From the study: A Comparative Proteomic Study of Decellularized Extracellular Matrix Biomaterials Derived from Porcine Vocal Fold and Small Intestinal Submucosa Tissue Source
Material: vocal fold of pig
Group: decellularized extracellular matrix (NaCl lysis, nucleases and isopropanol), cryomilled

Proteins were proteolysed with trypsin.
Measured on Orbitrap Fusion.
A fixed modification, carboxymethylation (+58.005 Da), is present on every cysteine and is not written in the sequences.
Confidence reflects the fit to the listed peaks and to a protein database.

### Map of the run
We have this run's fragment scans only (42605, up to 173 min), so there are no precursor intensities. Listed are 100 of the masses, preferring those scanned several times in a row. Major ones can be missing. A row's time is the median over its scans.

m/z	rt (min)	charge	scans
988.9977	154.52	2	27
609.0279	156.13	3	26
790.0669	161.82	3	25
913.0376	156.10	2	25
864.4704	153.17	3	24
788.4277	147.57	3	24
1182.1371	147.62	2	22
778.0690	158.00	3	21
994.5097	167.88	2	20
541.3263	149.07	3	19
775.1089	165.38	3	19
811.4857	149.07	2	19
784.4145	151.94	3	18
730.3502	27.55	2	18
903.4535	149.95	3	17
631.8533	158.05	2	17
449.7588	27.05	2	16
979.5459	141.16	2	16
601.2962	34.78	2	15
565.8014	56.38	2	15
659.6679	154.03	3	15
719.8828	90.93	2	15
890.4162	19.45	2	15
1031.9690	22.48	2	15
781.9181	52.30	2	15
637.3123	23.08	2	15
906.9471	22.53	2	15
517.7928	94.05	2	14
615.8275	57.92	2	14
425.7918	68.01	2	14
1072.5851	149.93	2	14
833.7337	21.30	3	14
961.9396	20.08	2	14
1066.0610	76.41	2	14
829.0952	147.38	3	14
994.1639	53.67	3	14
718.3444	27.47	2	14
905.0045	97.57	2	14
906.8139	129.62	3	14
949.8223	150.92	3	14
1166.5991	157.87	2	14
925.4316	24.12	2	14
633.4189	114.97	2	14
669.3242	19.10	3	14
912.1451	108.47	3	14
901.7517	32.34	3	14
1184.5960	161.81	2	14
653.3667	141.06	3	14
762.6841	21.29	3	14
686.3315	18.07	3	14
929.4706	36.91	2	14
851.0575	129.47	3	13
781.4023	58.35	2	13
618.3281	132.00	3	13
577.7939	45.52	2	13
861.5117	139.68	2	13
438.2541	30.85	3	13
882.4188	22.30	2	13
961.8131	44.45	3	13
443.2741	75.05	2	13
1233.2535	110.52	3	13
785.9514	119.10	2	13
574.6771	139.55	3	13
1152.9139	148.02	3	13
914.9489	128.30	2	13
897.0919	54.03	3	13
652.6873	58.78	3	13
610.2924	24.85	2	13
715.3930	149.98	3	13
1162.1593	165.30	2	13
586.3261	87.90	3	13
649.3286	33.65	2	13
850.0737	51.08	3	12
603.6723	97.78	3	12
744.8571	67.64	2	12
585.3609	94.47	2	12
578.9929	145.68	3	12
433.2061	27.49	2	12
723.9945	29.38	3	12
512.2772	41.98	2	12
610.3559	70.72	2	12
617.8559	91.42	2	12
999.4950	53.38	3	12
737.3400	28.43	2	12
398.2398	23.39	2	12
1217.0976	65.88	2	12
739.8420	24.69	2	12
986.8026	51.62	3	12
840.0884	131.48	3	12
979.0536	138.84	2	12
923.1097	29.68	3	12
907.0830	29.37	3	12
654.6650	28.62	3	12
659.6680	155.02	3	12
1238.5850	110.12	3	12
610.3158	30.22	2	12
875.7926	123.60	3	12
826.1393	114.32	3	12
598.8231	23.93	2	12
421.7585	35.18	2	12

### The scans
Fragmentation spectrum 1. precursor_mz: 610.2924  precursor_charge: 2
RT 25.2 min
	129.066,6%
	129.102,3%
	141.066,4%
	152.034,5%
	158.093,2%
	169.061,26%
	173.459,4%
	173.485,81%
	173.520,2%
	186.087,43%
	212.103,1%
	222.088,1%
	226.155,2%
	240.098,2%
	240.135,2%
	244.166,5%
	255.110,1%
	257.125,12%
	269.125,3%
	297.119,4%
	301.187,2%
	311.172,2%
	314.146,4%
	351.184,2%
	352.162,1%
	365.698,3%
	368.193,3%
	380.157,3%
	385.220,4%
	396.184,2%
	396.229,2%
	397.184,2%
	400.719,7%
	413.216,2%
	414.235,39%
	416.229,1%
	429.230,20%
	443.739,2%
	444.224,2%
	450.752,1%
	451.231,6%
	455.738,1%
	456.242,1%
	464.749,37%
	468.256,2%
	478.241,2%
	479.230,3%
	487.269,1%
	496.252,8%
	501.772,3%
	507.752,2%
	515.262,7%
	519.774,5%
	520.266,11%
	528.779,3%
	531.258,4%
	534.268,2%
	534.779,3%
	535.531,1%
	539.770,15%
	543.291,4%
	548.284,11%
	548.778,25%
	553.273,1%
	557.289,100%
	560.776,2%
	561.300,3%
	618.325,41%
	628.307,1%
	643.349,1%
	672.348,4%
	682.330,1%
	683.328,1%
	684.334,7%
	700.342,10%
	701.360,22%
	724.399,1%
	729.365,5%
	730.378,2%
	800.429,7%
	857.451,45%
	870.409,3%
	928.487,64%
Peaks accounted for: 244.17 = y2+, 301.19 = y3+, 414.24 = y4+, 561.30 = y5+, 618.33 = y6+, 186.09 = b2+, 129.10 = y1-H2O+, 226.16 = y2-H2O+, 701.36 = y7-CH4SO+, 800.43 = y8-CH4SO+, 857.45 = y9-CH4SO+, 169.06 = b2-NH3+, 158.09 = a2+
Candidates, best first:
* GQP[Oxidation]GVM[Oxidation]GFP[Oxidation]GPK | 0.70

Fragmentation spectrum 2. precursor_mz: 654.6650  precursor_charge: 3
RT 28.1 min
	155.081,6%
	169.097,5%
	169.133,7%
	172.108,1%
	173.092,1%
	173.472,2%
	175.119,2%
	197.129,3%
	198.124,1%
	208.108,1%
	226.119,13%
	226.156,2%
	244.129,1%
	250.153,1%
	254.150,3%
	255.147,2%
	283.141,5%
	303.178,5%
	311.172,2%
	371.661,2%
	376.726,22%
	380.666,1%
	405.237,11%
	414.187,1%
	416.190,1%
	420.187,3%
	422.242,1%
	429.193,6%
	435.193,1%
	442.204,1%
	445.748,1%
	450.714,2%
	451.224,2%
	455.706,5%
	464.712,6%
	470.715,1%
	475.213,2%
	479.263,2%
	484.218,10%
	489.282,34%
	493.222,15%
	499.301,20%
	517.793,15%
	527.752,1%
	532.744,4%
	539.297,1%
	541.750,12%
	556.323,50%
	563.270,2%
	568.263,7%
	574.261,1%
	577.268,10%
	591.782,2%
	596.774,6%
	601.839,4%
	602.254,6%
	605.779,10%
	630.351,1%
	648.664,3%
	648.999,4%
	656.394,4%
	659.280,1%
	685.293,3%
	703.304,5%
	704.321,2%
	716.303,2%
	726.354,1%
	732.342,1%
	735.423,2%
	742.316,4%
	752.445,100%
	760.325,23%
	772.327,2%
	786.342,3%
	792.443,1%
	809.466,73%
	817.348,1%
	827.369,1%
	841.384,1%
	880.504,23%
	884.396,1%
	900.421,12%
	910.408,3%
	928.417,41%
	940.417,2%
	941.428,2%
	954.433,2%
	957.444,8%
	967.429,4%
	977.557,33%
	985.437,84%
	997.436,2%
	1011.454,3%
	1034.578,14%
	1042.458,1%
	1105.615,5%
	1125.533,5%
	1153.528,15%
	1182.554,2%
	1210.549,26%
Peaks accounted for: 175.12 = y1+, 303.18 = y3+, 499.30 = y5+, 250.15 = y5++, 556.32 = y6+, 752.45 = y8+, 376.73 = y8++, 809.47 = y9+, 405.24 = y9++, 880.50 = y10+, 977.56 = y11+, 489.28 = y11++, 1034.58 = y12+, 517.79 = y12++, 1105.62 = y13+, 601.84 = y14++, 630.35 = y15++, 416.19 = b4+, 602.25 = b6+, 703.30 = b7+, 760.33 = b8+, 380.67 = b8++, 429.19 = b9++, 928.42 = b10+, 464.71 = b10++, 985.44 = b11+, 493.22 = b11++, 541.75 = b12++, 1153.53 = b13+, 577.27 = b13++, 1210.55 = b14+, 605.78 = b14++, 539.30 = y6-NH3+, 735.42 = y8-NH3+, 792.44 = y9-NH3+, 685.29 = b7-H2O+, 742.32 = b8-H2O+, 371.66 = b8-H2O++, 420.19 = b9-H2O++, 910.41 = b10-H2O+, 455.71 = b10-H2O++, 967.43 = b11-H2O+, 484.22 = b11-H2O++, 532.74 = b12-H2O++, 568.26 = b13-H2O++, 596.77 = b14-H2O++, 574.26 = a6+, 900.42 = a10+, 957.44 = a11+, 1125.53 = a13+, 1182.55 = a14+, 648.66 = p-H2O+++, 155.08 = internal GP, 169.10 = internal PA, 169.13 = internal PV-CO, 197.13 = internal PV, 226.12 = internal GPA, 254.15 = internal GPV, 283.14 = internal GPAG, 311.17 = internal GPVG, 422.24 = internal PAGPV, 479.26 = internal PAGPVG, 649.00 = p-H2O+++ 13C
Candidates, best first:
* SGDRGETGPAGPAGPVGPVGAR | 0.99

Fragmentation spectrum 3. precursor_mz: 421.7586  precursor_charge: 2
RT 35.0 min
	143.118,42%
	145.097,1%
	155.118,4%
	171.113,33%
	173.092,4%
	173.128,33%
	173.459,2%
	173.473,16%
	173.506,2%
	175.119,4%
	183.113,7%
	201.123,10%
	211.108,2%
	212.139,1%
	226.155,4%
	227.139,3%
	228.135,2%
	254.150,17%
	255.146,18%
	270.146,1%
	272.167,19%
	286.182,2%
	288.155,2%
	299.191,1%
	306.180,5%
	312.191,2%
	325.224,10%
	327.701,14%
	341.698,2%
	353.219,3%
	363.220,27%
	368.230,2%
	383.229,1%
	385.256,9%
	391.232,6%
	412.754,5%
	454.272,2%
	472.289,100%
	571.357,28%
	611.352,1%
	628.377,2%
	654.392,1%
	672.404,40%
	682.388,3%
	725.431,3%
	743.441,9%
Peaks accounted for: 175.12 = y1+, 385.26 = y3+, 472.29 = y4+, 571.36 = y5+, 286.18 = y5++, 672.40 = y6+, 743.44 = y7+, 171.11 = b2+, 255.15 = y2-NH3+, 368.23 = y3-NH3+, 454.27 = y4-H2O+, 228.14 = y4-NH3++, 654.39 = y6-H2O+, 327.70 = y6-H2O++, 725.43 = y7-H2O+, 363.22 = y7-H2O++, 254.15 = b3-H2O+, 353.22 = b4-H2O+, 143.12 = a2+, 412.75 = p-H2O++, 145.10 = internal AT-CO, 173.09 = internal AT, 173.13 = internal TV-CO, 183.11 = internal TV-H2O, 201.12 = internal TV, 270.15 = internal TVS-H2O, 288.16 = internal TVS
Candidates, best first:
* VATVSLPR | 0.99

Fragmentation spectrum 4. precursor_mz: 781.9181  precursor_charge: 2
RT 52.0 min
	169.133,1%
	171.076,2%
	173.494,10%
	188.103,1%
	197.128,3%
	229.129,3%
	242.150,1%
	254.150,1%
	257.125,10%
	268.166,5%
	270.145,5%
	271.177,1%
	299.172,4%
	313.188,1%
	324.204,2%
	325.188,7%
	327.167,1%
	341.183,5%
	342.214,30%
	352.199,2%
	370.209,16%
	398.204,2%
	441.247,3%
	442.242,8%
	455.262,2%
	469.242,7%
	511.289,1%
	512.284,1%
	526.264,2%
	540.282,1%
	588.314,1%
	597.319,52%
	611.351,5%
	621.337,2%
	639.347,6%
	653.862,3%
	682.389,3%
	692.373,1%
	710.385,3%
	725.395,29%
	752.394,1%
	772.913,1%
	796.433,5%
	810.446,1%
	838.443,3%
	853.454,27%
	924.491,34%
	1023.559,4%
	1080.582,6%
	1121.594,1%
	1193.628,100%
Peaks accounted for: 442.24 = y4+, 725.40 = y7+, 796.43 = y8+, 853.45 = y9+, 924.49 = y10+, 1023.56 = y11+, 512.28 = y11++, 1080.58 = y12+, 1193.63 = y13+, 597.32 = y13++, 653.86 = y14++, 257.13 = b4+, 370.21 = b5+, 540.28 = b7+, 639.35 = b8+, 710.39 = b9+, 838.44 = b11+, 1121.59 = b14+, 352.20 = b5-H2O+, 621.34 = b8-H2O+, 692.37 = b9-H2O+, 229.13 = a4+, 342.21 = a5+, 611.35 = a8+, 682.39 = a9+, 810.45 = a11+, 772.91 = p-H2O++, 171.08 = internal P[Oxidation]G, 242.15 = internal AGL, 270.15 = internal P[Oxidation]GV, 299.17 = internal VAGA, 313.19 = internal AAGL, 341.18 = internal GLP[Oxidation]G, 398.20 = internal P[Oxidation]GVAG, 469.24 = internal P[Oxidation]GVAGA
Candidates, best first:
* GAAGLP[Oxidation]GVAGAP[Oxidation]GLP[Oxidation]GPR | 0.70

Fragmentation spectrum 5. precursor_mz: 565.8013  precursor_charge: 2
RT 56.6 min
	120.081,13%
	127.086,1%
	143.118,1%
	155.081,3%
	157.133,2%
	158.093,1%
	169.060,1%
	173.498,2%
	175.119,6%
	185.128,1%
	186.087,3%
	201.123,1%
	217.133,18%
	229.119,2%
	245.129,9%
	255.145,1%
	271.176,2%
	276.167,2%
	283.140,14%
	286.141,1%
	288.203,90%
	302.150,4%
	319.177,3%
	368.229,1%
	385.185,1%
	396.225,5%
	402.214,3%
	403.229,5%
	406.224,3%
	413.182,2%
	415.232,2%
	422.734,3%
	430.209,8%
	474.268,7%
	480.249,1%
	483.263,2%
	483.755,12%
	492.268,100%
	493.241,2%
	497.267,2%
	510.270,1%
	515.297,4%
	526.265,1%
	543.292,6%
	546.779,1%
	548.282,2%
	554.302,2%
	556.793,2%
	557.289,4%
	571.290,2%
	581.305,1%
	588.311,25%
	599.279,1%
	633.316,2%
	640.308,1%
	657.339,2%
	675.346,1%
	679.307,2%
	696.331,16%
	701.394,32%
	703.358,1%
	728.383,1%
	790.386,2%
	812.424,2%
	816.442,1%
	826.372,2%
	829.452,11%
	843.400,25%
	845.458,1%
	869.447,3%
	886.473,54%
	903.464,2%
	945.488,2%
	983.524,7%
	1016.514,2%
Peaks accounted for: 175.12 = y1+, 288.20 = y2+, 403.23 = y3+, 474.27 = y4+, 588.31 = y5+, 701.39 = y6+, 829.45 = y7+, 415.23 = y7++, 886.47 = y8+, 983.52 = y9+, 492.27 = y9++, 245.13 = b2+, 302.15 = b3+, 430.21 = b4+, 543.29 = b5+, 657.34 = b6+, 843.40 = b8+, 158.09 = y1-NH3+, 271.18 = y2-NH3+, 812.42 = y7-NH3+, 406.22 = y7-H2O++, 869.45 = y8-NH3+, 483.26 = y9-H2O++, 483.76 = y9-NH3++, 413.18 = b4-NH3+, 526.27 = b5-NH3+, 640.31 = b6-NH3+, 826.37 = b8-NH3+, 217.13 = a2+, 402.21 = a4+, 515.30 = a5+, 556.79 = p-H2O++, 557.29 = p-NH3++, 127.09 = internal PG-CO, 155.08 = internal PG, 186.09 = internal GQ, 201.12 = internal DL-CO, 229.12 = internal DL, 283.14 = internal PGQ, 396.23 = internal PGQL, 510.27 = internal PGQLN, 581.31 = internal PGQLNA, 120.08 = immonium F
Candidates, best first:
* FPGQLNADLR | 0.99

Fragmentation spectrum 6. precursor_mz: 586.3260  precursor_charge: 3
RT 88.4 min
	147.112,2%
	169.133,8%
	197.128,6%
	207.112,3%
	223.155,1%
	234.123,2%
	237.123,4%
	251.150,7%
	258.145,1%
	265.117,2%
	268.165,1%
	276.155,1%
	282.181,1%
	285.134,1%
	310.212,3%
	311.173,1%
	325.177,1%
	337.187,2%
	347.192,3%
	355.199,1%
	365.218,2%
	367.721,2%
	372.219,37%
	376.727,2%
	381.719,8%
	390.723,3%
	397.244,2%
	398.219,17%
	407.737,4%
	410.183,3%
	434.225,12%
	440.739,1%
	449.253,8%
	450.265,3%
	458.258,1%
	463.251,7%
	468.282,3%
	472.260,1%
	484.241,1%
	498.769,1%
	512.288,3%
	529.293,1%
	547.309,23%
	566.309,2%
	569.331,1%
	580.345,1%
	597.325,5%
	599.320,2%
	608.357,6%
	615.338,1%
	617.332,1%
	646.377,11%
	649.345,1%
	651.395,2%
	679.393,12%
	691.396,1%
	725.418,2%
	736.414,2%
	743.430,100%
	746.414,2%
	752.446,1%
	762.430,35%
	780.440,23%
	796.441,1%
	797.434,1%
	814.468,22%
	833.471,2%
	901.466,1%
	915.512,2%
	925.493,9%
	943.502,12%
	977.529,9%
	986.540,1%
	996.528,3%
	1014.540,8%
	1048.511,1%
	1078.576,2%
Peaks accounted for: 147.11 = y1+, 276.16 = y2+, 347.19 = y3+, 434.23 = y4+, 547.31 = y5+, 646.38 = y6+, 743.43 = y7+, 372.22 = y7++, 814.47 = y8+, 407.74 = y8++, 977.53 = y9+, 1078.58 = y10+, 251.15 = b2+, 398.22 = b3+, 608.36 = b5+, 679.39 = b6+, 780.44 = b7+, 390.72 = b7++, 943.50 = b8+, 472.26 = b8++, 1014.54 = b9+, 258.15 = y2-H2O+, 529.29 = y5-H2O+, 725.42 = y7-H2O+, 797.43 = y8-NH3+, 566.31 = y11-H2O++, 762.43 = b7-H2O+, 381.72 = b7-H2O++, 925.49 = b8-H2O+, 463.25 = b8-H2O++, 996.53 = b9-H2O+, 498.77 = b9-H2O++, 223.16 = a2+, 651.40 = a6+, 752.45 = a7+, 915.51 = a8+, 986.54 = a9+, 169.13 = internal PV-CO, 197.13 = internal PV, 237.12 = internal TY-CO, 265.12 = internal TY, 268.17 = internal APV, 282.18 = internal PLA, 285.13 = internal HF, 310.21 = internal PVI, 397.24 = internal PVIS, 468.28 = internal PVISA, 597.33 = internal PVISAE, 617.33 = internal PLATYA
Candidates, best first:
* IHFPLATYAPVISAEK | 0.99

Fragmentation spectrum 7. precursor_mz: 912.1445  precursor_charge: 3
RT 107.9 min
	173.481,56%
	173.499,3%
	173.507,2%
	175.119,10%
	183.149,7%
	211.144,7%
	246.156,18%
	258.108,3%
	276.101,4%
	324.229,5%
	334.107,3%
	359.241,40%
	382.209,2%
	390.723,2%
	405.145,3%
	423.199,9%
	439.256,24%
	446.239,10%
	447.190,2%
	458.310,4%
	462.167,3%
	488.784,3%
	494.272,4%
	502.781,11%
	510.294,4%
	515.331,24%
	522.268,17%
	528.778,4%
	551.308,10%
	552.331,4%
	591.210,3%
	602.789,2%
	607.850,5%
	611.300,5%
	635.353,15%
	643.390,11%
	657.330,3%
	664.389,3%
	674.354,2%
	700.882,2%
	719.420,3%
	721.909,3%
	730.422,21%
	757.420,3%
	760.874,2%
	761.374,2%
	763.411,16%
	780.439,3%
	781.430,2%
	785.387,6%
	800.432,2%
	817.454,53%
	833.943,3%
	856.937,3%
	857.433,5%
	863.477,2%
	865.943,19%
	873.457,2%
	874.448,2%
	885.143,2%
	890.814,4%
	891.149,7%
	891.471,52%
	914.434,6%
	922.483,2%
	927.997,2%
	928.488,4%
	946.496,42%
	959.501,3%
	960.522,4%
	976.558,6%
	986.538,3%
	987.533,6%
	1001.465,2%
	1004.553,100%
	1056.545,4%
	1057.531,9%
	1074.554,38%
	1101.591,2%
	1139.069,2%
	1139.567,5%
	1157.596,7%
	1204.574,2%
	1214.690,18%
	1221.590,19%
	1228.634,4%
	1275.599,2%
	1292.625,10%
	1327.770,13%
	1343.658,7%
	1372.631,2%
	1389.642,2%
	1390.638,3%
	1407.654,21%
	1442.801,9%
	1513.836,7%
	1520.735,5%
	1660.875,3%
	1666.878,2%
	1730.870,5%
Peaks accounted for: 175.12 = y1+, 246.16 = y2+, 359.24 = y3+, 458.31 = y4+, 515.33 = y5+, 643.39 = y6+, 730.42 = y7+, 817.45 = y8+, 946.50 = y9+, 1074.55 = y10+, 1221.59 = y11+, 611.30 = y11++, 1292.63 = y12+, 1407.65 = y13+, 1520.74 = y14+, 760.87 = y14++, 1730.87 = y16+, 865.94 = y16++, 922.48 = y17++, 423.20 = b4+, 522.27 = b5+, 635.35 = b6+, 763.41 = b7+, 382.21 = b7++, 891.47 = b8+, 446.24 = b8++, 1004.55 = b9+, 502.78 = b9++, 551.31 = b10++, 1214.69 = b11+, 607.85 = b11++, 1327.77 = b12+, 664.39 = b12++, 1442.80 = b13+, 721.91 = b13++, 1513.84 = b14+, 757.42 = b14++, 1660.88 = b15+, 959.50 = b17++, 1139.07 = b21++, 800.43 = y8-NH3+, 928.49 = y9-H2O+, 1056.55 = y10-H2O+, 1057.53 = y10-NH3+, 528.78 = y10-H2O++, 1157.60 = y11-CH4SO+, 1204.57 = y11-NH3+, 602.79 = y11-NH3++, 1228.63 = y12-CH4SO+, 1275.60 = y12-NH3+, 1343.66 = y13-CH4SO+, 1389.64 = y13-H2O+, 1390.64 = y13-NH3+, 1666.88 = y16-CH4SO+, 833.94 = y16-CH4SO++, 856.94 = y16-H2O++, 857.43 = y16-NH3++, 873.46 = b8-H2O+, 874.45 = b8-NH3+, 986.54 = b9-H2O+, 987.53 = b9-NH3+, 494.27 = b9-NH3++, 863.48 = a8+, 976.56 = a9+, 890.81 = p-CH4SO+++, 183.15 = internal LP-CO, 211.14 = internal LP, 258.11 = internal QE, 276.10 = internal M[Oxidation]Q, 324.23 = internal LPL, 334.11 = internal DAM[Oxidation], 405.15 = internal M[Oxidation]QE, 439.26 = internal PLLD, 447.19 = internal LDAM[Oxidation], 462.17 = internal DAM[Oxidation]Q, 510.29 = internal PLLDA, 657.33 = internal PLLDAM[Oxidation], 761.37 = y14++ 13C, 891.15 = p-CH4SO+++ 13C, 1139.57 = b21++ 13C
Candidates, best first:
* DAVHVLQQLPLLDAM[Oxidation]QESSQGVLAR | 0.99

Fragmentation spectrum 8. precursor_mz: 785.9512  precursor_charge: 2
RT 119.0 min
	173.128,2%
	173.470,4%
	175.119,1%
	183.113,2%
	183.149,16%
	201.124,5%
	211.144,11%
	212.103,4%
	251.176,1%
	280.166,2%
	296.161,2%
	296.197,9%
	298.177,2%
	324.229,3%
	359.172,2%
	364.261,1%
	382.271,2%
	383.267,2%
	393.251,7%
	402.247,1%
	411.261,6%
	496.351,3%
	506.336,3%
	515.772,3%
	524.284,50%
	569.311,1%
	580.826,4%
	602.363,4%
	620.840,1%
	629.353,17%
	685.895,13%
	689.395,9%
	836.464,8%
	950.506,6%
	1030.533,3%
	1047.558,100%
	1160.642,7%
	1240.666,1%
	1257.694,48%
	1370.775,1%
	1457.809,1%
Peaks accounted for: 175.12 = y1+, 402.25 = y3+, 602.36 = y5+, 689.40 = y6+, 836.46 = y7+, 950.51 = y8+, 1047.56 = y9+, 524.28 = y9++, 1160.64 = y10+, 580.83 = y10++, 1257.69 = y11+, 629.35 = y11++, 1370.78 = y12+, 685.90 = y12++, 1457.81 = y13+, 201.12 = b2+, 411.26 = b4+, 1030.53 = y9-NH3+, 515.77 = y9-NH3++, 1240.67 = y11-NH3+, 620.84 = y11-NH3++, 183.11 = b2-H2O+, 296.20 = b3-H2O+, 393.25 = b4-H2O+, 506.34 = b5-H2O+, 173.13 = a2+, 383.27 = a4+, 183.15 = internal LP-CO, 211.14 = internal LP, 212.10 = internal PN, 280.17 = internal SLP-H2O, 298.18 = internal SLP, 324.23 = internal LPL, 359.17 = internal PNF, 569.31 = internal PLPNF
Candidates, best first:
* ISLPLPNFSSLNLR | 0.99

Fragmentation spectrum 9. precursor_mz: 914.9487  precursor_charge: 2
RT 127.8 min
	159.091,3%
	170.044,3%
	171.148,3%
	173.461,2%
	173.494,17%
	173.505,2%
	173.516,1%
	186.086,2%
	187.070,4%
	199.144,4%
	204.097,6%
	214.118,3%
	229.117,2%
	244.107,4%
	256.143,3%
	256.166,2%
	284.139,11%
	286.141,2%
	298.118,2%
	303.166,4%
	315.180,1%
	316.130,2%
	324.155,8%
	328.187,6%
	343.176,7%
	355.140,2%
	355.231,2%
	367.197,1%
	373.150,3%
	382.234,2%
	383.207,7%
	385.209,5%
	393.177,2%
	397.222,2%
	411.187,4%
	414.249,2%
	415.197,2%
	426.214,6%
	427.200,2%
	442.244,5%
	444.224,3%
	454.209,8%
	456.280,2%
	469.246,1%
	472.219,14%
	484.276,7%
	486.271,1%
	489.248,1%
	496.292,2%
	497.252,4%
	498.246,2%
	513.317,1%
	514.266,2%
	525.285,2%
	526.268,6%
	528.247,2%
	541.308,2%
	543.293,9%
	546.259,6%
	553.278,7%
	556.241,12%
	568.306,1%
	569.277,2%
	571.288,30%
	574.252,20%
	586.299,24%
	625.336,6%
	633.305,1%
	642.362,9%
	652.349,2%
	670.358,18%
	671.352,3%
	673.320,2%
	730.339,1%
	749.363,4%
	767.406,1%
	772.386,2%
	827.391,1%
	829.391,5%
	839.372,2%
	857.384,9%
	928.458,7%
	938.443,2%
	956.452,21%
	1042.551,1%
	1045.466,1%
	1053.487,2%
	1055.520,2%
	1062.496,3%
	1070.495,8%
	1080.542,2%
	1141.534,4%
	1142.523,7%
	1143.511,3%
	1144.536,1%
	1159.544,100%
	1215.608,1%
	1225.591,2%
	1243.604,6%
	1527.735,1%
Peaks accounted for: 204.10 = y2+, 303.17 = y3+, 489.25 = y4+, 586.30 = y5+, 749.36 = y6+, 1062.50 = y9+, 1159.54 = y10+, 199.14 = b2+, 328.19 = b3+, 514.27 = b4+, 571.29 = b5+, 670.36 = b6+, 767.41 = b7+, 1080.54 = b10+, 1243.60 = b11+, 186.09 = y2-H2O+, 187.07 = y2-NH3+, 286.14 = y3-NH3+, 472.22 = y4-NH3+, 569.28 = y5-NH3+, 1045.47 = y9-NH3+, 1141.53 = y10-H2O+, 1142.52 = y10-NH3+, 553.28 = b5-H2O+, 652.35 = b6-H2O+, 1225.59 = b11-H2O+, 171.15 = a2+, 486.27 = a4+, 543.29 = a5+, 642.36 = a6+, 1215.61 = a11+, 214.12 = internal VN, 229.12 = internal VE, 244.11 = internal WG, 256.14 = internal PW-CO, 284.14 = internal PW, 298.12 = internal EW-H2O, 316.13 = internal EW, 324.16 = internal PPE, 343.18 = internal WGV, 355.14 = internal EWG-H2O, 373.15 = internal EWG, 383.21 = internal PWV, 411.19 = internal PPES, 415.20 = internal VEW, 497.25 = internal PWVN, 574.25 = internal PPESY, 159.09 = immonium W
Candidates, best first:
* VVEWGVPPESYPWVNA | 0.99

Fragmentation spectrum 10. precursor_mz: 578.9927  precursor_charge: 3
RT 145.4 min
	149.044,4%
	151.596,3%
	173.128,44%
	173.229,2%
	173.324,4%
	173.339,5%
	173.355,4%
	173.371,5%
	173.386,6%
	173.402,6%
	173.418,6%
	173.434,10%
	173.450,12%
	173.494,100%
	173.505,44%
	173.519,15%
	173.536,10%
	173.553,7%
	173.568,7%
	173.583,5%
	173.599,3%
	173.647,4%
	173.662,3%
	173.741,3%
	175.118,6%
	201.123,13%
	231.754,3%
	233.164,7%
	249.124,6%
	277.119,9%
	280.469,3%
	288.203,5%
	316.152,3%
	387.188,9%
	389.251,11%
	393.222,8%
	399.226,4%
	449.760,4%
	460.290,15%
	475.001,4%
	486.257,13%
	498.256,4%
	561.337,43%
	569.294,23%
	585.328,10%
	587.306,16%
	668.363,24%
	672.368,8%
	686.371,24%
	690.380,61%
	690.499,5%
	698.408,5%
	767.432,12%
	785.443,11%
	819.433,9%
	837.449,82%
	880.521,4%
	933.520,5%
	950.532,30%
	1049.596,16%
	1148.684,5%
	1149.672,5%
Peaks accounted for: 175.12 = y1+, 288.20 = y2+, 389.25 = y3+, 460.29 = y4+, 561.34 = y5+, 690.38 = y6+, 837.45 = y7+, 950.53 = y8+, 1049.60 = y9+, 1148.68 = y10+, 201.12 = b2+, 587.31 = b6+, 686.37 = b7+, 785.44 = b8+, 672.37 = y6-H2O+, 819.43 = y7-H2O+, 933.52 = y8-NH3+, 498.26 = b5-H2O+, 569.29 = b6-H2O+, 668.36 = b7-H2O+, 767.43 = b8-H2O+, 880.52 = b9-H2O+, 173.13 = a2+, 249.12 = internal FE-CO, 277.12 = internal FE, 316.15 = internal SDL, 387.19 = internal SDLA, 399.23 = internal DLAV
Candidates, best first:
* TVSDLAVVLFETATLR | 0.99

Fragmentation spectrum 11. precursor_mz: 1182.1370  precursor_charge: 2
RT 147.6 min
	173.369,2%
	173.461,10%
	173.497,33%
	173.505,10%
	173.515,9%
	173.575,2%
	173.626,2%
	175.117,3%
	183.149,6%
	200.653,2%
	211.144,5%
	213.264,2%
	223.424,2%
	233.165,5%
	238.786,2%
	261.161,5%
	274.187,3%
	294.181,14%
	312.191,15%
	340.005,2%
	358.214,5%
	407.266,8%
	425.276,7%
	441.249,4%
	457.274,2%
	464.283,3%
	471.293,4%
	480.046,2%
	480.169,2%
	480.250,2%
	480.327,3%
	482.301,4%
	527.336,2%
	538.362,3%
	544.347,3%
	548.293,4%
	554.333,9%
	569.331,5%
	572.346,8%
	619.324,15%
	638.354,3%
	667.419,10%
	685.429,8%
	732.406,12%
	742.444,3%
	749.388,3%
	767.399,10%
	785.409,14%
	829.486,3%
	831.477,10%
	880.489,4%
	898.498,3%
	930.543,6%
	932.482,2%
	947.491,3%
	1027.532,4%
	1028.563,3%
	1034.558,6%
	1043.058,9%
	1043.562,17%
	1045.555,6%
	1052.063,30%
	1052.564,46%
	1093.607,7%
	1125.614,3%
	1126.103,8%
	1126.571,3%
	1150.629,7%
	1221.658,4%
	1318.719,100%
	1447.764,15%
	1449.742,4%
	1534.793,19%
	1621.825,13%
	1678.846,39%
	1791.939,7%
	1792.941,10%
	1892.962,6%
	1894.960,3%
Peaks accounted for: 175.12 = y1+, 274.19 = y2+, 548.29 = y4+, 619.32 = y5+, 732.41 = y6+, 831.48 = y7+, 930.54 = y8+, 1093.61 = y9+, 1150.63 = y10+, 1221.66 = y11+, 1318.72 = y12+, 1447.76 = y13+, 1534.79 = y14+, 1621.83 = y15+, 1678.85 = y16+, 1791.94 = y17+, 1892.96 = y18+, 1052.06 = y20++, 261.16 = b2+, 358.21 = b3+, 471.29 = b4+, 572.35 = b5+, 685.43 = b6+, 742.44 = b7+, 829.49 = b8+, 1045.56 = b10+, 1043.06 = y20-H2O++, 554.33 = b5-H2O+, 667.42 = b6-H2O+, 898.50 = b9-H2O+, 233.17 = a2+, 544.35 = a5+, 183.15 = internal PL-CO, 211.14 = internal PL, 294.18 = internal PLT-H2O, 312.19 = internal PLT, 425.28 = internal PLTL, 482.30 = internal PLTLG, 569.33 = internal PLTLGS, 1043.56 = y20-H2O++ 13C, 1052.56 = y20++ 13C, 1792.94 = y17+ 13C
Candidates, best first:
* IFPLTLGSSEPAGYVVIACLVR | 0.99

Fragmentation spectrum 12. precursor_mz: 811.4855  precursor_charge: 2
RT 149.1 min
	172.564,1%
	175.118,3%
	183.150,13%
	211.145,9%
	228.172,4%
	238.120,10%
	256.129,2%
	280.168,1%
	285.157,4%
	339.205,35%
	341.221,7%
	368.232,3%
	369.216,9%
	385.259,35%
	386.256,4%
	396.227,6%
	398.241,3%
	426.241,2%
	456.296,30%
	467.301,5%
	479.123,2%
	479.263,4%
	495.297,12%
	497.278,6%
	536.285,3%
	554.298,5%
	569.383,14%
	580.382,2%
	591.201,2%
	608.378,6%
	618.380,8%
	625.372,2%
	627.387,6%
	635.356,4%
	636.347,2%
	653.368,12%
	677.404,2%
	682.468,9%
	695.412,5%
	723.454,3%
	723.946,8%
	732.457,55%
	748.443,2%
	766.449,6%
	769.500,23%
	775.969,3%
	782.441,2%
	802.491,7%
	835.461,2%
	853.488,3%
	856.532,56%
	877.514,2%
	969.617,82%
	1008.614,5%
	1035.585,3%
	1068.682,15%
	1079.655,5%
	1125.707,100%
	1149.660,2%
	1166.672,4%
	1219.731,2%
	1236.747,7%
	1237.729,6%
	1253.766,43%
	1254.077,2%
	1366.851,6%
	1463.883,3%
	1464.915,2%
Peaks accounted for: 175.12 = y1+, 385.26 = y3+, 456.30 = y4+, 569.38 = y5+, 682.47 = y6+, 769.50 = y7+, 856.53 = y8+, 969.62 = y9+, 1068.68 = y10+, 1125.71 = y11+, 1253.77 = y12+, 627.39 = y12++, 1366.85 = y13+, 732.46 = y14++, 775.97 = y15++, 256.13 = b3+, 369.22 = b4+, 497.28 = b5+, 554.30 = b6+, 653.37 = b7+, 766.45 = b8+, 853.49 = b9+, 1237.73 = b13+, 368.23 = y3-NH3+, 1236.75 = y12-NH3+, 618.38 = y12-H2O++, 723.45 = y14-H2O++, 723.95 = y14-NH3++, 238.12 = b3-H2O+, 479.26 = b5-H2O+, 536.29 = b6-H2O+, 635.36 = b7-H2O+, 748.44 = b8-H2O+, 1035.59 = b11-H2O+, 1149.66 = b12-NH3+, 341.22 = a4+, 625.37 = a7+, 802.49 = p-H2O++, 183.15 = internal PL-CO, 211.15 = internal PL, 285.16 = internal QGV, 339.21 = internal PLQ, 396.23 = internal PLQG, 398.24 = internal LQGV, 426.24 = internal SPLQ, 495.30 = internal PLQGV, 608.38 = internal PLQGVL
Candidates, best first:
* ASPLQGVLSSLLAPLR | 0.99

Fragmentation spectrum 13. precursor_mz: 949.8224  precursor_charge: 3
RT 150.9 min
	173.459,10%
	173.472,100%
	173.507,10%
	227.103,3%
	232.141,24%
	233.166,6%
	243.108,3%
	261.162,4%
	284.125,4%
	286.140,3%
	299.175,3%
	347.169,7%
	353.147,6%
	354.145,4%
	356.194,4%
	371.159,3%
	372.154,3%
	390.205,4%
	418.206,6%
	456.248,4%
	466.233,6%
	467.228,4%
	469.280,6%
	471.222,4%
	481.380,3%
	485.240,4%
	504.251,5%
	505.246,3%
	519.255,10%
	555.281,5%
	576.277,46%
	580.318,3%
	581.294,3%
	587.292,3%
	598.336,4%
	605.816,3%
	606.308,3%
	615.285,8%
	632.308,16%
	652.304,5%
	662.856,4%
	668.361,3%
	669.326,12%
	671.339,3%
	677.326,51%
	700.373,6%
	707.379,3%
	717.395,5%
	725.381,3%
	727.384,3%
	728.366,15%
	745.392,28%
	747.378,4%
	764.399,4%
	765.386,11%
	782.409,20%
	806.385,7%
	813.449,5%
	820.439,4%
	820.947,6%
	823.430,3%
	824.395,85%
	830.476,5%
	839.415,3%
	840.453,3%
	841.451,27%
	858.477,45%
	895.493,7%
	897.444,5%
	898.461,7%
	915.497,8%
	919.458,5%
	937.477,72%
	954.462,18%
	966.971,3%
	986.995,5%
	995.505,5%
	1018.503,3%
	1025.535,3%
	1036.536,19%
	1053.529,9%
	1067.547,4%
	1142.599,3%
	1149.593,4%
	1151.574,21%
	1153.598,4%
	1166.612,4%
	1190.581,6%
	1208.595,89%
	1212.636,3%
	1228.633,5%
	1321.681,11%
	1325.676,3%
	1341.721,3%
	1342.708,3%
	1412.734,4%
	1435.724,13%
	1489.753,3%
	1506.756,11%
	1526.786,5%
Peaks accounted for: 232.14 = y2+, 347.17 = y3+, 418.21 = y4+, 519.26 = y5+, 576.28 = y6+, 677.33 = y7+, 824.40 = y8+, 937.48 = y9+, 1036.54 = y10+, 1151.57 = y11+, 1208.60 = y12+, 1321.68 = y13+, 1435.72 = y14+, 1506.76 = y15+, 995.51 = y20++, 261.16 = b2+, 390.21 = b3+, 504.25 = b4+, 632.31 = b5+, 745.39 = b6+, 858.48 = b7+, 915.50 = b8+, 1228.63 = b11+, 1341.72 = b12+, 1412.73 = b13+, 1526.79 = b14+, 806.39 = y8-H2O+, 919.46 = y9-H2O+, 1190.58 = y12-H2O+, 1489.75 = y15-NH3+, 987.00 = y20-NH3++, 615.29 = b5-NH3+, 727.38 = b6-H2O+, 728.37 = b6-NH3+, 840.45 = b7-H2O+, 841.45 = b7-NH3+, 898.46 = b8-NH3+, 233.17 = a2+, 717.40 = a6+, 830.48 = a7+, 227.10 = internal PE, 243.11 = internal NQ, 284.13 = internal GPE, 286.14 = internal IGD, 299.18 = internal IAN, 354.15 = internal ENQ-H2O, 356.19 = internal NQL, 371.16 = internal GPES, 372.15 = internal ENQ, 469.28 = internal NQLI, 485.24 = internal ENQL
Candidates, best first:
* LFENQLIGPESIANIGDVLFTGTADGR | 0.99

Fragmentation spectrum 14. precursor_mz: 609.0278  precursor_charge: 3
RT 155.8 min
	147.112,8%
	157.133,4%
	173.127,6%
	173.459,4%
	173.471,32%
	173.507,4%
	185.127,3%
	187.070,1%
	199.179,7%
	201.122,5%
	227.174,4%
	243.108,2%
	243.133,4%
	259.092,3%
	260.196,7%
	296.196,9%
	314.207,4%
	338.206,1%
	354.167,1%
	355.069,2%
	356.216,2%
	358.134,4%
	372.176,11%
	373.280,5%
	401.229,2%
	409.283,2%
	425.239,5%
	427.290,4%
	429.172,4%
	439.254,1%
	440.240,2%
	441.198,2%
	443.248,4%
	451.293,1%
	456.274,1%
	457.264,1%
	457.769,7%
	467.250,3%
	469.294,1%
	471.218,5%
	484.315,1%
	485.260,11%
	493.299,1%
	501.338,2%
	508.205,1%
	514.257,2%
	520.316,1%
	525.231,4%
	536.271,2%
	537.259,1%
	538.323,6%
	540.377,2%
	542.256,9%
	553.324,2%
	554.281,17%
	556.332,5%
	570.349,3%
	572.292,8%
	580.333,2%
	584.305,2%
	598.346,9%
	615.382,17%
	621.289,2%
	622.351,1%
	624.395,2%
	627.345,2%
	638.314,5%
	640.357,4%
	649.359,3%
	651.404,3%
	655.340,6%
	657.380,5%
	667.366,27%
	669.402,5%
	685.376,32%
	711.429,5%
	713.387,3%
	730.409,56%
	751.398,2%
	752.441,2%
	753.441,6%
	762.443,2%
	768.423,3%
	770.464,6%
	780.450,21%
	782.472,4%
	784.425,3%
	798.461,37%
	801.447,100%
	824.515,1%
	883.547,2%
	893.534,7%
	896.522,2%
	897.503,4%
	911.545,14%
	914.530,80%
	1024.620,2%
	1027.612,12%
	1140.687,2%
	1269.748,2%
Peaks accounted for: 147.11 = y1+, 260.20 = y2+, 373.28 = y3+, 501.34 = y4+, 615.38 = y5+, 730.41 = y6+, 801.45 = y7+, 401.23 = y7++, 914.53 = y8+, 457.77 = y8++, 1027.61 = y9+, 1140.69 = y10+, 1269.75 = y11+, 201.12 = b2+, 314.21 = b3+, 427.29 = b4+, 556.33 = b5+, 685.38 = b6+, 798.46 = b7+, 911.55 = b8+, 1024.62 = b9+, 484.32 = y4-NH3+, 713.39 = y6-NH3+, 784.43 = y7-NH3+, 896.52 = y8-H2O+, 897.50 = y8-NH3+, 296.20 = b3-H2O+, 409.28 = b4-H2O+, 538.32 = b5-H2O+, 667.37 = b6-H2O+, 780.45 = b7-H2O+, 893.53 = b8-H2O+, 173.13 = a2+, 657.38 = a6+, 770.46 = a7+, 883.55 = a8+, 157.13 = internal LA-CO, 185.13 = internal LA, 187.07 = internal AD, 199.18 = internal LL-CO, 227.17 = internal LL, 243.11 = internal NQ, 243.13 = internal LE, 259.09 = internal EE, 338.21 = internal LLE-H2O, 354.17 = internal LEE-H2O, 356.22 = internal LLE, 358.13 = internal DNQ, 372.18 = internal LEE, 429.17 = internal ADNQ, 443.25 = internal SLLE, 471.22 = internal DNQL, 485.26 = internal LLEE
Candidates, best first:
* LSLLEELILADNQLLK | 0.99

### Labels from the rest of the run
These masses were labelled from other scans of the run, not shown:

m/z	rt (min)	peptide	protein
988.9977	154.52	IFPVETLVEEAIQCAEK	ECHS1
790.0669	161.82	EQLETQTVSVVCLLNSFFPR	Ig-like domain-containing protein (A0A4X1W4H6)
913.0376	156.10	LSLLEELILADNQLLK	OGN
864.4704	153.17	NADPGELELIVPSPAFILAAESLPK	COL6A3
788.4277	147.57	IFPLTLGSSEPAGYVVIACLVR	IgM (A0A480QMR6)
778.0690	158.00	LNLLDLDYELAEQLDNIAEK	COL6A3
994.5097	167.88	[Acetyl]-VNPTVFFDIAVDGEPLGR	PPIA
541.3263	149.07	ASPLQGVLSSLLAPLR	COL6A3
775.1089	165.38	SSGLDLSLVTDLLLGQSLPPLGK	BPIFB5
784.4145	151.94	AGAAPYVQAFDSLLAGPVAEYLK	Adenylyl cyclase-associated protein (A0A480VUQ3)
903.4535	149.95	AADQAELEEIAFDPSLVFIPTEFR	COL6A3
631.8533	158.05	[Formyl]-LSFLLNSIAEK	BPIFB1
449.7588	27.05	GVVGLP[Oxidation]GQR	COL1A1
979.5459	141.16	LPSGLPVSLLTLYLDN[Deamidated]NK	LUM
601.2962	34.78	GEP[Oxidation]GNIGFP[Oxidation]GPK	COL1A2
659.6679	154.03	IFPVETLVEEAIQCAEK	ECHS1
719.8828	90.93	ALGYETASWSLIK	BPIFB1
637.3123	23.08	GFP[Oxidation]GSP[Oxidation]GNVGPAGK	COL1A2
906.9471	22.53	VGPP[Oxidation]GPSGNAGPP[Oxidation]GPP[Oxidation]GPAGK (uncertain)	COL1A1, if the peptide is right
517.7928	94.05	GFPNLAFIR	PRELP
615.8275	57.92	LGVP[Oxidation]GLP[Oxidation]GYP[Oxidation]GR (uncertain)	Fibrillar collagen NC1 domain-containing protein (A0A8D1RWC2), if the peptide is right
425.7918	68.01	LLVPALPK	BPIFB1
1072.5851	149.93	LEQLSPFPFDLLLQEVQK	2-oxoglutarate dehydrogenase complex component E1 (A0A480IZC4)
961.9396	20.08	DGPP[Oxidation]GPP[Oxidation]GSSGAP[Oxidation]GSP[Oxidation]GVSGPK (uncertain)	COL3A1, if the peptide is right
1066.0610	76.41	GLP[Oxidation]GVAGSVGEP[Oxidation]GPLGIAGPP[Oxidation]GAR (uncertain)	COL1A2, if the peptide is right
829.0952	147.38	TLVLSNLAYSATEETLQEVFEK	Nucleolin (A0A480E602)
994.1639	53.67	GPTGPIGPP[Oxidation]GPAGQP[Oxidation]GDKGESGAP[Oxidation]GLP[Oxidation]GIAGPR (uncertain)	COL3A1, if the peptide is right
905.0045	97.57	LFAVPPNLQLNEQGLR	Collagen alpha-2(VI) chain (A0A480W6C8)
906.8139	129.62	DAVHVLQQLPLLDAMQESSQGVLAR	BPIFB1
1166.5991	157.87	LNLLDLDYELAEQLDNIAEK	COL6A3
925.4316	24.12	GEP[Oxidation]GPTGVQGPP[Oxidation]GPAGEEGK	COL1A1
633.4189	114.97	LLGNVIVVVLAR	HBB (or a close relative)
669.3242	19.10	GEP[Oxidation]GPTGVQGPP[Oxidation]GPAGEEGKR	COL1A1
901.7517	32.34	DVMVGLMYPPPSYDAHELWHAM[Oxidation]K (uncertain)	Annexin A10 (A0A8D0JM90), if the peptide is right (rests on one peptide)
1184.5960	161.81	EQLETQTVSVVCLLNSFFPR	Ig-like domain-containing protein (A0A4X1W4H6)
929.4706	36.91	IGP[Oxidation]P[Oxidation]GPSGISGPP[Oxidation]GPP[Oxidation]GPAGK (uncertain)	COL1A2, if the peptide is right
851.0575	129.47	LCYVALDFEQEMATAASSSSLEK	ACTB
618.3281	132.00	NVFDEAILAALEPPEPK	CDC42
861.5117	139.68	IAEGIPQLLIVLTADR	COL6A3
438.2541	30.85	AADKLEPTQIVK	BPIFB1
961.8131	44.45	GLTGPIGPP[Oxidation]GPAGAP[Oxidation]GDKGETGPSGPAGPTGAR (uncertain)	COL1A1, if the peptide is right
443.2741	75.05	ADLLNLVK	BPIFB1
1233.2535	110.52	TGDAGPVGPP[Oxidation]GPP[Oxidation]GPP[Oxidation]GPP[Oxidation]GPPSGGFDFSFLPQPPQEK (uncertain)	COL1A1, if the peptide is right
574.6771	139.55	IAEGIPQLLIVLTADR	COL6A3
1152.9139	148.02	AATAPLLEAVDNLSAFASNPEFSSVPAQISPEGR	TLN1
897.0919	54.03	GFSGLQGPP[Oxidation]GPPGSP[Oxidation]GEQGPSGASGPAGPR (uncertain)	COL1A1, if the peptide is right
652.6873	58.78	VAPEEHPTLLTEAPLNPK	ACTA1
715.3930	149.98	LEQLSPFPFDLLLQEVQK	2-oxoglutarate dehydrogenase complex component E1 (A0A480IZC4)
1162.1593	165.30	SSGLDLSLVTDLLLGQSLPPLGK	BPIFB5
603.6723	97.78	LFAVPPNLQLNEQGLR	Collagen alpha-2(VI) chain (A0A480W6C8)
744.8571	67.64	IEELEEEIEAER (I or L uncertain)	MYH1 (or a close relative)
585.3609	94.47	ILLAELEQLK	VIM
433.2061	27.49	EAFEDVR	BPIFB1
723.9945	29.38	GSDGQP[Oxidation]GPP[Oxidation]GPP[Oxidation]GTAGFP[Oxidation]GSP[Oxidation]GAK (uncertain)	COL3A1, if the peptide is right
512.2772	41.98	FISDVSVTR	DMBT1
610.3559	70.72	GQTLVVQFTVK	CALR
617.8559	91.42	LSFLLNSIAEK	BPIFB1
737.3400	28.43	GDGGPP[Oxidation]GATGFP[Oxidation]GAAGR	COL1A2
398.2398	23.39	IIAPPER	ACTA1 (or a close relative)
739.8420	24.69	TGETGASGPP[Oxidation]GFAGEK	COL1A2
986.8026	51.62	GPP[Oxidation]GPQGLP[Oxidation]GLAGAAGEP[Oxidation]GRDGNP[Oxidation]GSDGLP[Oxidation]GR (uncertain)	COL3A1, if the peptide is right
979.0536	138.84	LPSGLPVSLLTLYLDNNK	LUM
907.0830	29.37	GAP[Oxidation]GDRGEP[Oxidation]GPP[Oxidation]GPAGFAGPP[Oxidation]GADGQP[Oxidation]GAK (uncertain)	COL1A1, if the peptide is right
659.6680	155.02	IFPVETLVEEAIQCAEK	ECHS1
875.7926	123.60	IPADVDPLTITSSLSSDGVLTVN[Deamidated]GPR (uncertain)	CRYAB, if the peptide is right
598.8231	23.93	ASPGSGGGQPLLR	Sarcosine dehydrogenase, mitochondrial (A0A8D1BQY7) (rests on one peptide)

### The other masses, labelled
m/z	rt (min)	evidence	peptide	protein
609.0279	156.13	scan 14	LSLLEELILADNQLLK	OGN
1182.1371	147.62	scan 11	IFPLTLGSSEPAGYVVIACLVR	IgM (A0A480QMR6)
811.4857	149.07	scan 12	ASPLQGVLSSLLAPLR	COL6A3
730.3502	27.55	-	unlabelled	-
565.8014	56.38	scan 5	FPGQLNADLR	TUBB (or a close relative)
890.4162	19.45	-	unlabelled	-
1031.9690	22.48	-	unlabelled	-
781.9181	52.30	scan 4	GAAGLP[Oxidation]GVAGAP[Oxidation]GLP[Oxidation]GPR (uncertain)	COL1A2, if the peptide is right
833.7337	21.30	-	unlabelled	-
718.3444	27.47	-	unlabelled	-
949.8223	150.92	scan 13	LFENQLIGPESIANIGDVLFTGTADGR	APMAP
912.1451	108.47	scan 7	DAVHVLQQLPLLDAM[Oxidation]QESSQGVLAR	BPIFB1
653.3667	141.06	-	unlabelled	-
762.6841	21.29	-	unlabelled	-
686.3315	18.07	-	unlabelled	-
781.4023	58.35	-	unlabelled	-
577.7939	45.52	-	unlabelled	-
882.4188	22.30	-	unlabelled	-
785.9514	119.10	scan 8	ISLPLPNFSSLNLR	VIM
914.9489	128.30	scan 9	VVEWGVPPESYPWVNA	CBR1
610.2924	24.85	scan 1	GQP[Oxidation]GVM[Oxidation]GFP[Oxidation]GPK (uncertain)	COL3A1, if the peptide is right
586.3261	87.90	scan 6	IHFPLATYAPVISAEK	TUBA1B
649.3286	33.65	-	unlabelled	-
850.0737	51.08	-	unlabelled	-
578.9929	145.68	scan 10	TVSDLAVVLFETATLR	HSP90B1
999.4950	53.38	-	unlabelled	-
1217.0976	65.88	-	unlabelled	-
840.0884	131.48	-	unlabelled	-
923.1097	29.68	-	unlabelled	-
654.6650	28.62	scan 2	SGDRGETGPAGPAGPVGPVGAR	COL1A1
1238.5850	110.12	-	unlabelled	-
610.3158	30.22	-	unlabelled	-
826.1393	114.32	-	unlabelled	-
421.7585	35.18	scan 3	VATVSLPR	Trypsin (P00761)

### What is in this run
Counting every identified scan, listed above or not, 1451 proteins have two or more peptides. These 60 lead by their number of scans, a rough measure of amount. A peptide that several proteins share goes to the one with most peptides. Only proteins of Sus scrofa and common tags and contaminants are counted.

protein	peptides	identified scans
Myosin-1 (MYH1, Q9TV61)	180	1052
Collagen alpha-3(VI) chain (COL6A3, A0A8D0XST9)	124	881
Collagen type I alpha 1 chain (COL1A1, A0A8D1NJM6)	38	674
BPI fold containing family B member 1 (BPIFB1, A0A8D1KXC5)	42	627
Collagen type I alpha 2 chain (COL1A2, A0A8W4FM91)	45	520
Collagen type III alpha 1 chain (COL3A1, A0A8D2BLC3)	38	412
Myosin-7 (MYH7, P79293)	96	398
Myosin-11 (A0A8D1AHE1)	117	395
Actin, alpha skeletal muscle (ACTA1, P68137)	35	382
Scavenger receptor cysteine-rich domain-containing protein DMBT1 (DMBT1, Q4A3R3)	34	356
Keratin 19 (KRT19, A0A8D1DHP1)	62	339
Titin (A0A480SN35)	213	307
Plectin (A0A480IPA8)	141	279
Collagen alpha-1(XIV) chain (A0A480NIR7)	57	254
Collagen alpha-1(VI) chain (A0A480QX91)	38	228
Endoplasmin (HSP90B1, Q29092)	46	224
Tubulin beta chain (TUBB, Q767L7)	34	218
Collagen alpha-2(VI) chain (A0A480W6C8)	32	217
Vimentin (VIM, P02543)	41	209
Tubulin alpha-1B chain (TUBA1B, Q2XVP4)	26	203
Mimecan (OGN, A0A8D0X3E2)	17	202
Keratin, type II cytoskeletal 5 (A0A4X1WBQ8)	43	198
Filamin-A isoform 2 (A0A286ZNR2)	79	196
F-actin cross-linking protein (ACTN2, F1RHL9)	54	193
Nebulin isoform 3 (A0A481BBQ7)	117	183
Keratin, type II cytoskeletal 8 (A0A480KAI2)	37	180
Protein disulfide-isomerase (grp-58, E1CAJ5)	35	173
Calreticulin (CALR, P28491)	19	171
Decorin (DCN, Q9XSD9)	18	161
Talin 1 (TLN1, A0A8D0MJU2)	59	160
Clathrin heavy chain (CLTC, A0A8D1AA85)	55	160
Fibrillin-1 (FBN1, Q9TV36)	54	156
Keratin 18 (KRT18, A0A4X1WBK2)	28	153
IQ motif containing GTPase activating protein 2 (IQGAP2, A0A8D2A983)	54	150
Filamin-C isoform b (A0A480U5F8)	69	145
Annexin (ANXA5, A0A8D0QF74)	25	144
ATP synthase subunit beta (ATP5F1B, K7GLT8)	27	143
ATP synthase F(1) complex subunit alpha, mitochondrial (ATP5F1A, P80021)	28	142
Protein disulfide-isomerase (A0A8D0U721)	34	141
IgM (A0A480QMR6)	16	134
Creatine kinase M-type (CKM, Q5XLD3)	22	128
Cytoplasmic dynein 1 heavy chain 1 (A0A480ITF4)	75	127
Proline and arginine rich end leucine rich repeat protein (PRELP, A0A8D0N186)	18	126
Long palate lung and nasal epithelium protein 5 (BPIFB5, A0A4X1T131)	19	125
Desmin (DES, P02540)	30	124
Hemoglobin subunit beta (HBB, P02067)	15	121
Actin, cytoplasmic 1 (ACTB, Q6QAQ1)	12	121
Lumican (LUM, A0A8D1H059)	13	120
Carbonyl reductase [NADPH] 1 (CBR1, Q28960)	20	118
Spectrin alpha chain, non-erythrocytic 1 (SPTAN1, A0A8D1ZZX4)	64	117
Glyceraldehyde-3-phosphate dehydrogenase (GAPDH, P00355)	19	117
Calcium-activated chloride channel regulator 1 (CLCA1, Q9TUB5)	42	115
Alpha-1,4 glucan phosphorylase (A0A8D0SYG6)	40	114
Basement membrane-specific heparan sulfate proteoglycan core protein (A0A481BCW8)	50	113
Ras GTPase-activating-like protein IQGAP1 (ZNF774, A0A8D1QUC7)	46	112
Peptidyl-prolyl cis-trans isomerase A (PPIA, P62936)	12	111
Prelamin-A/C (LMNA, Q3ZD69)	37	108
Albumin (ALB, P08835)	33	107
Biglycan (A0A480XDR9)	12	107
Elongation factor 2 (A0A8D1M3L4)	33	106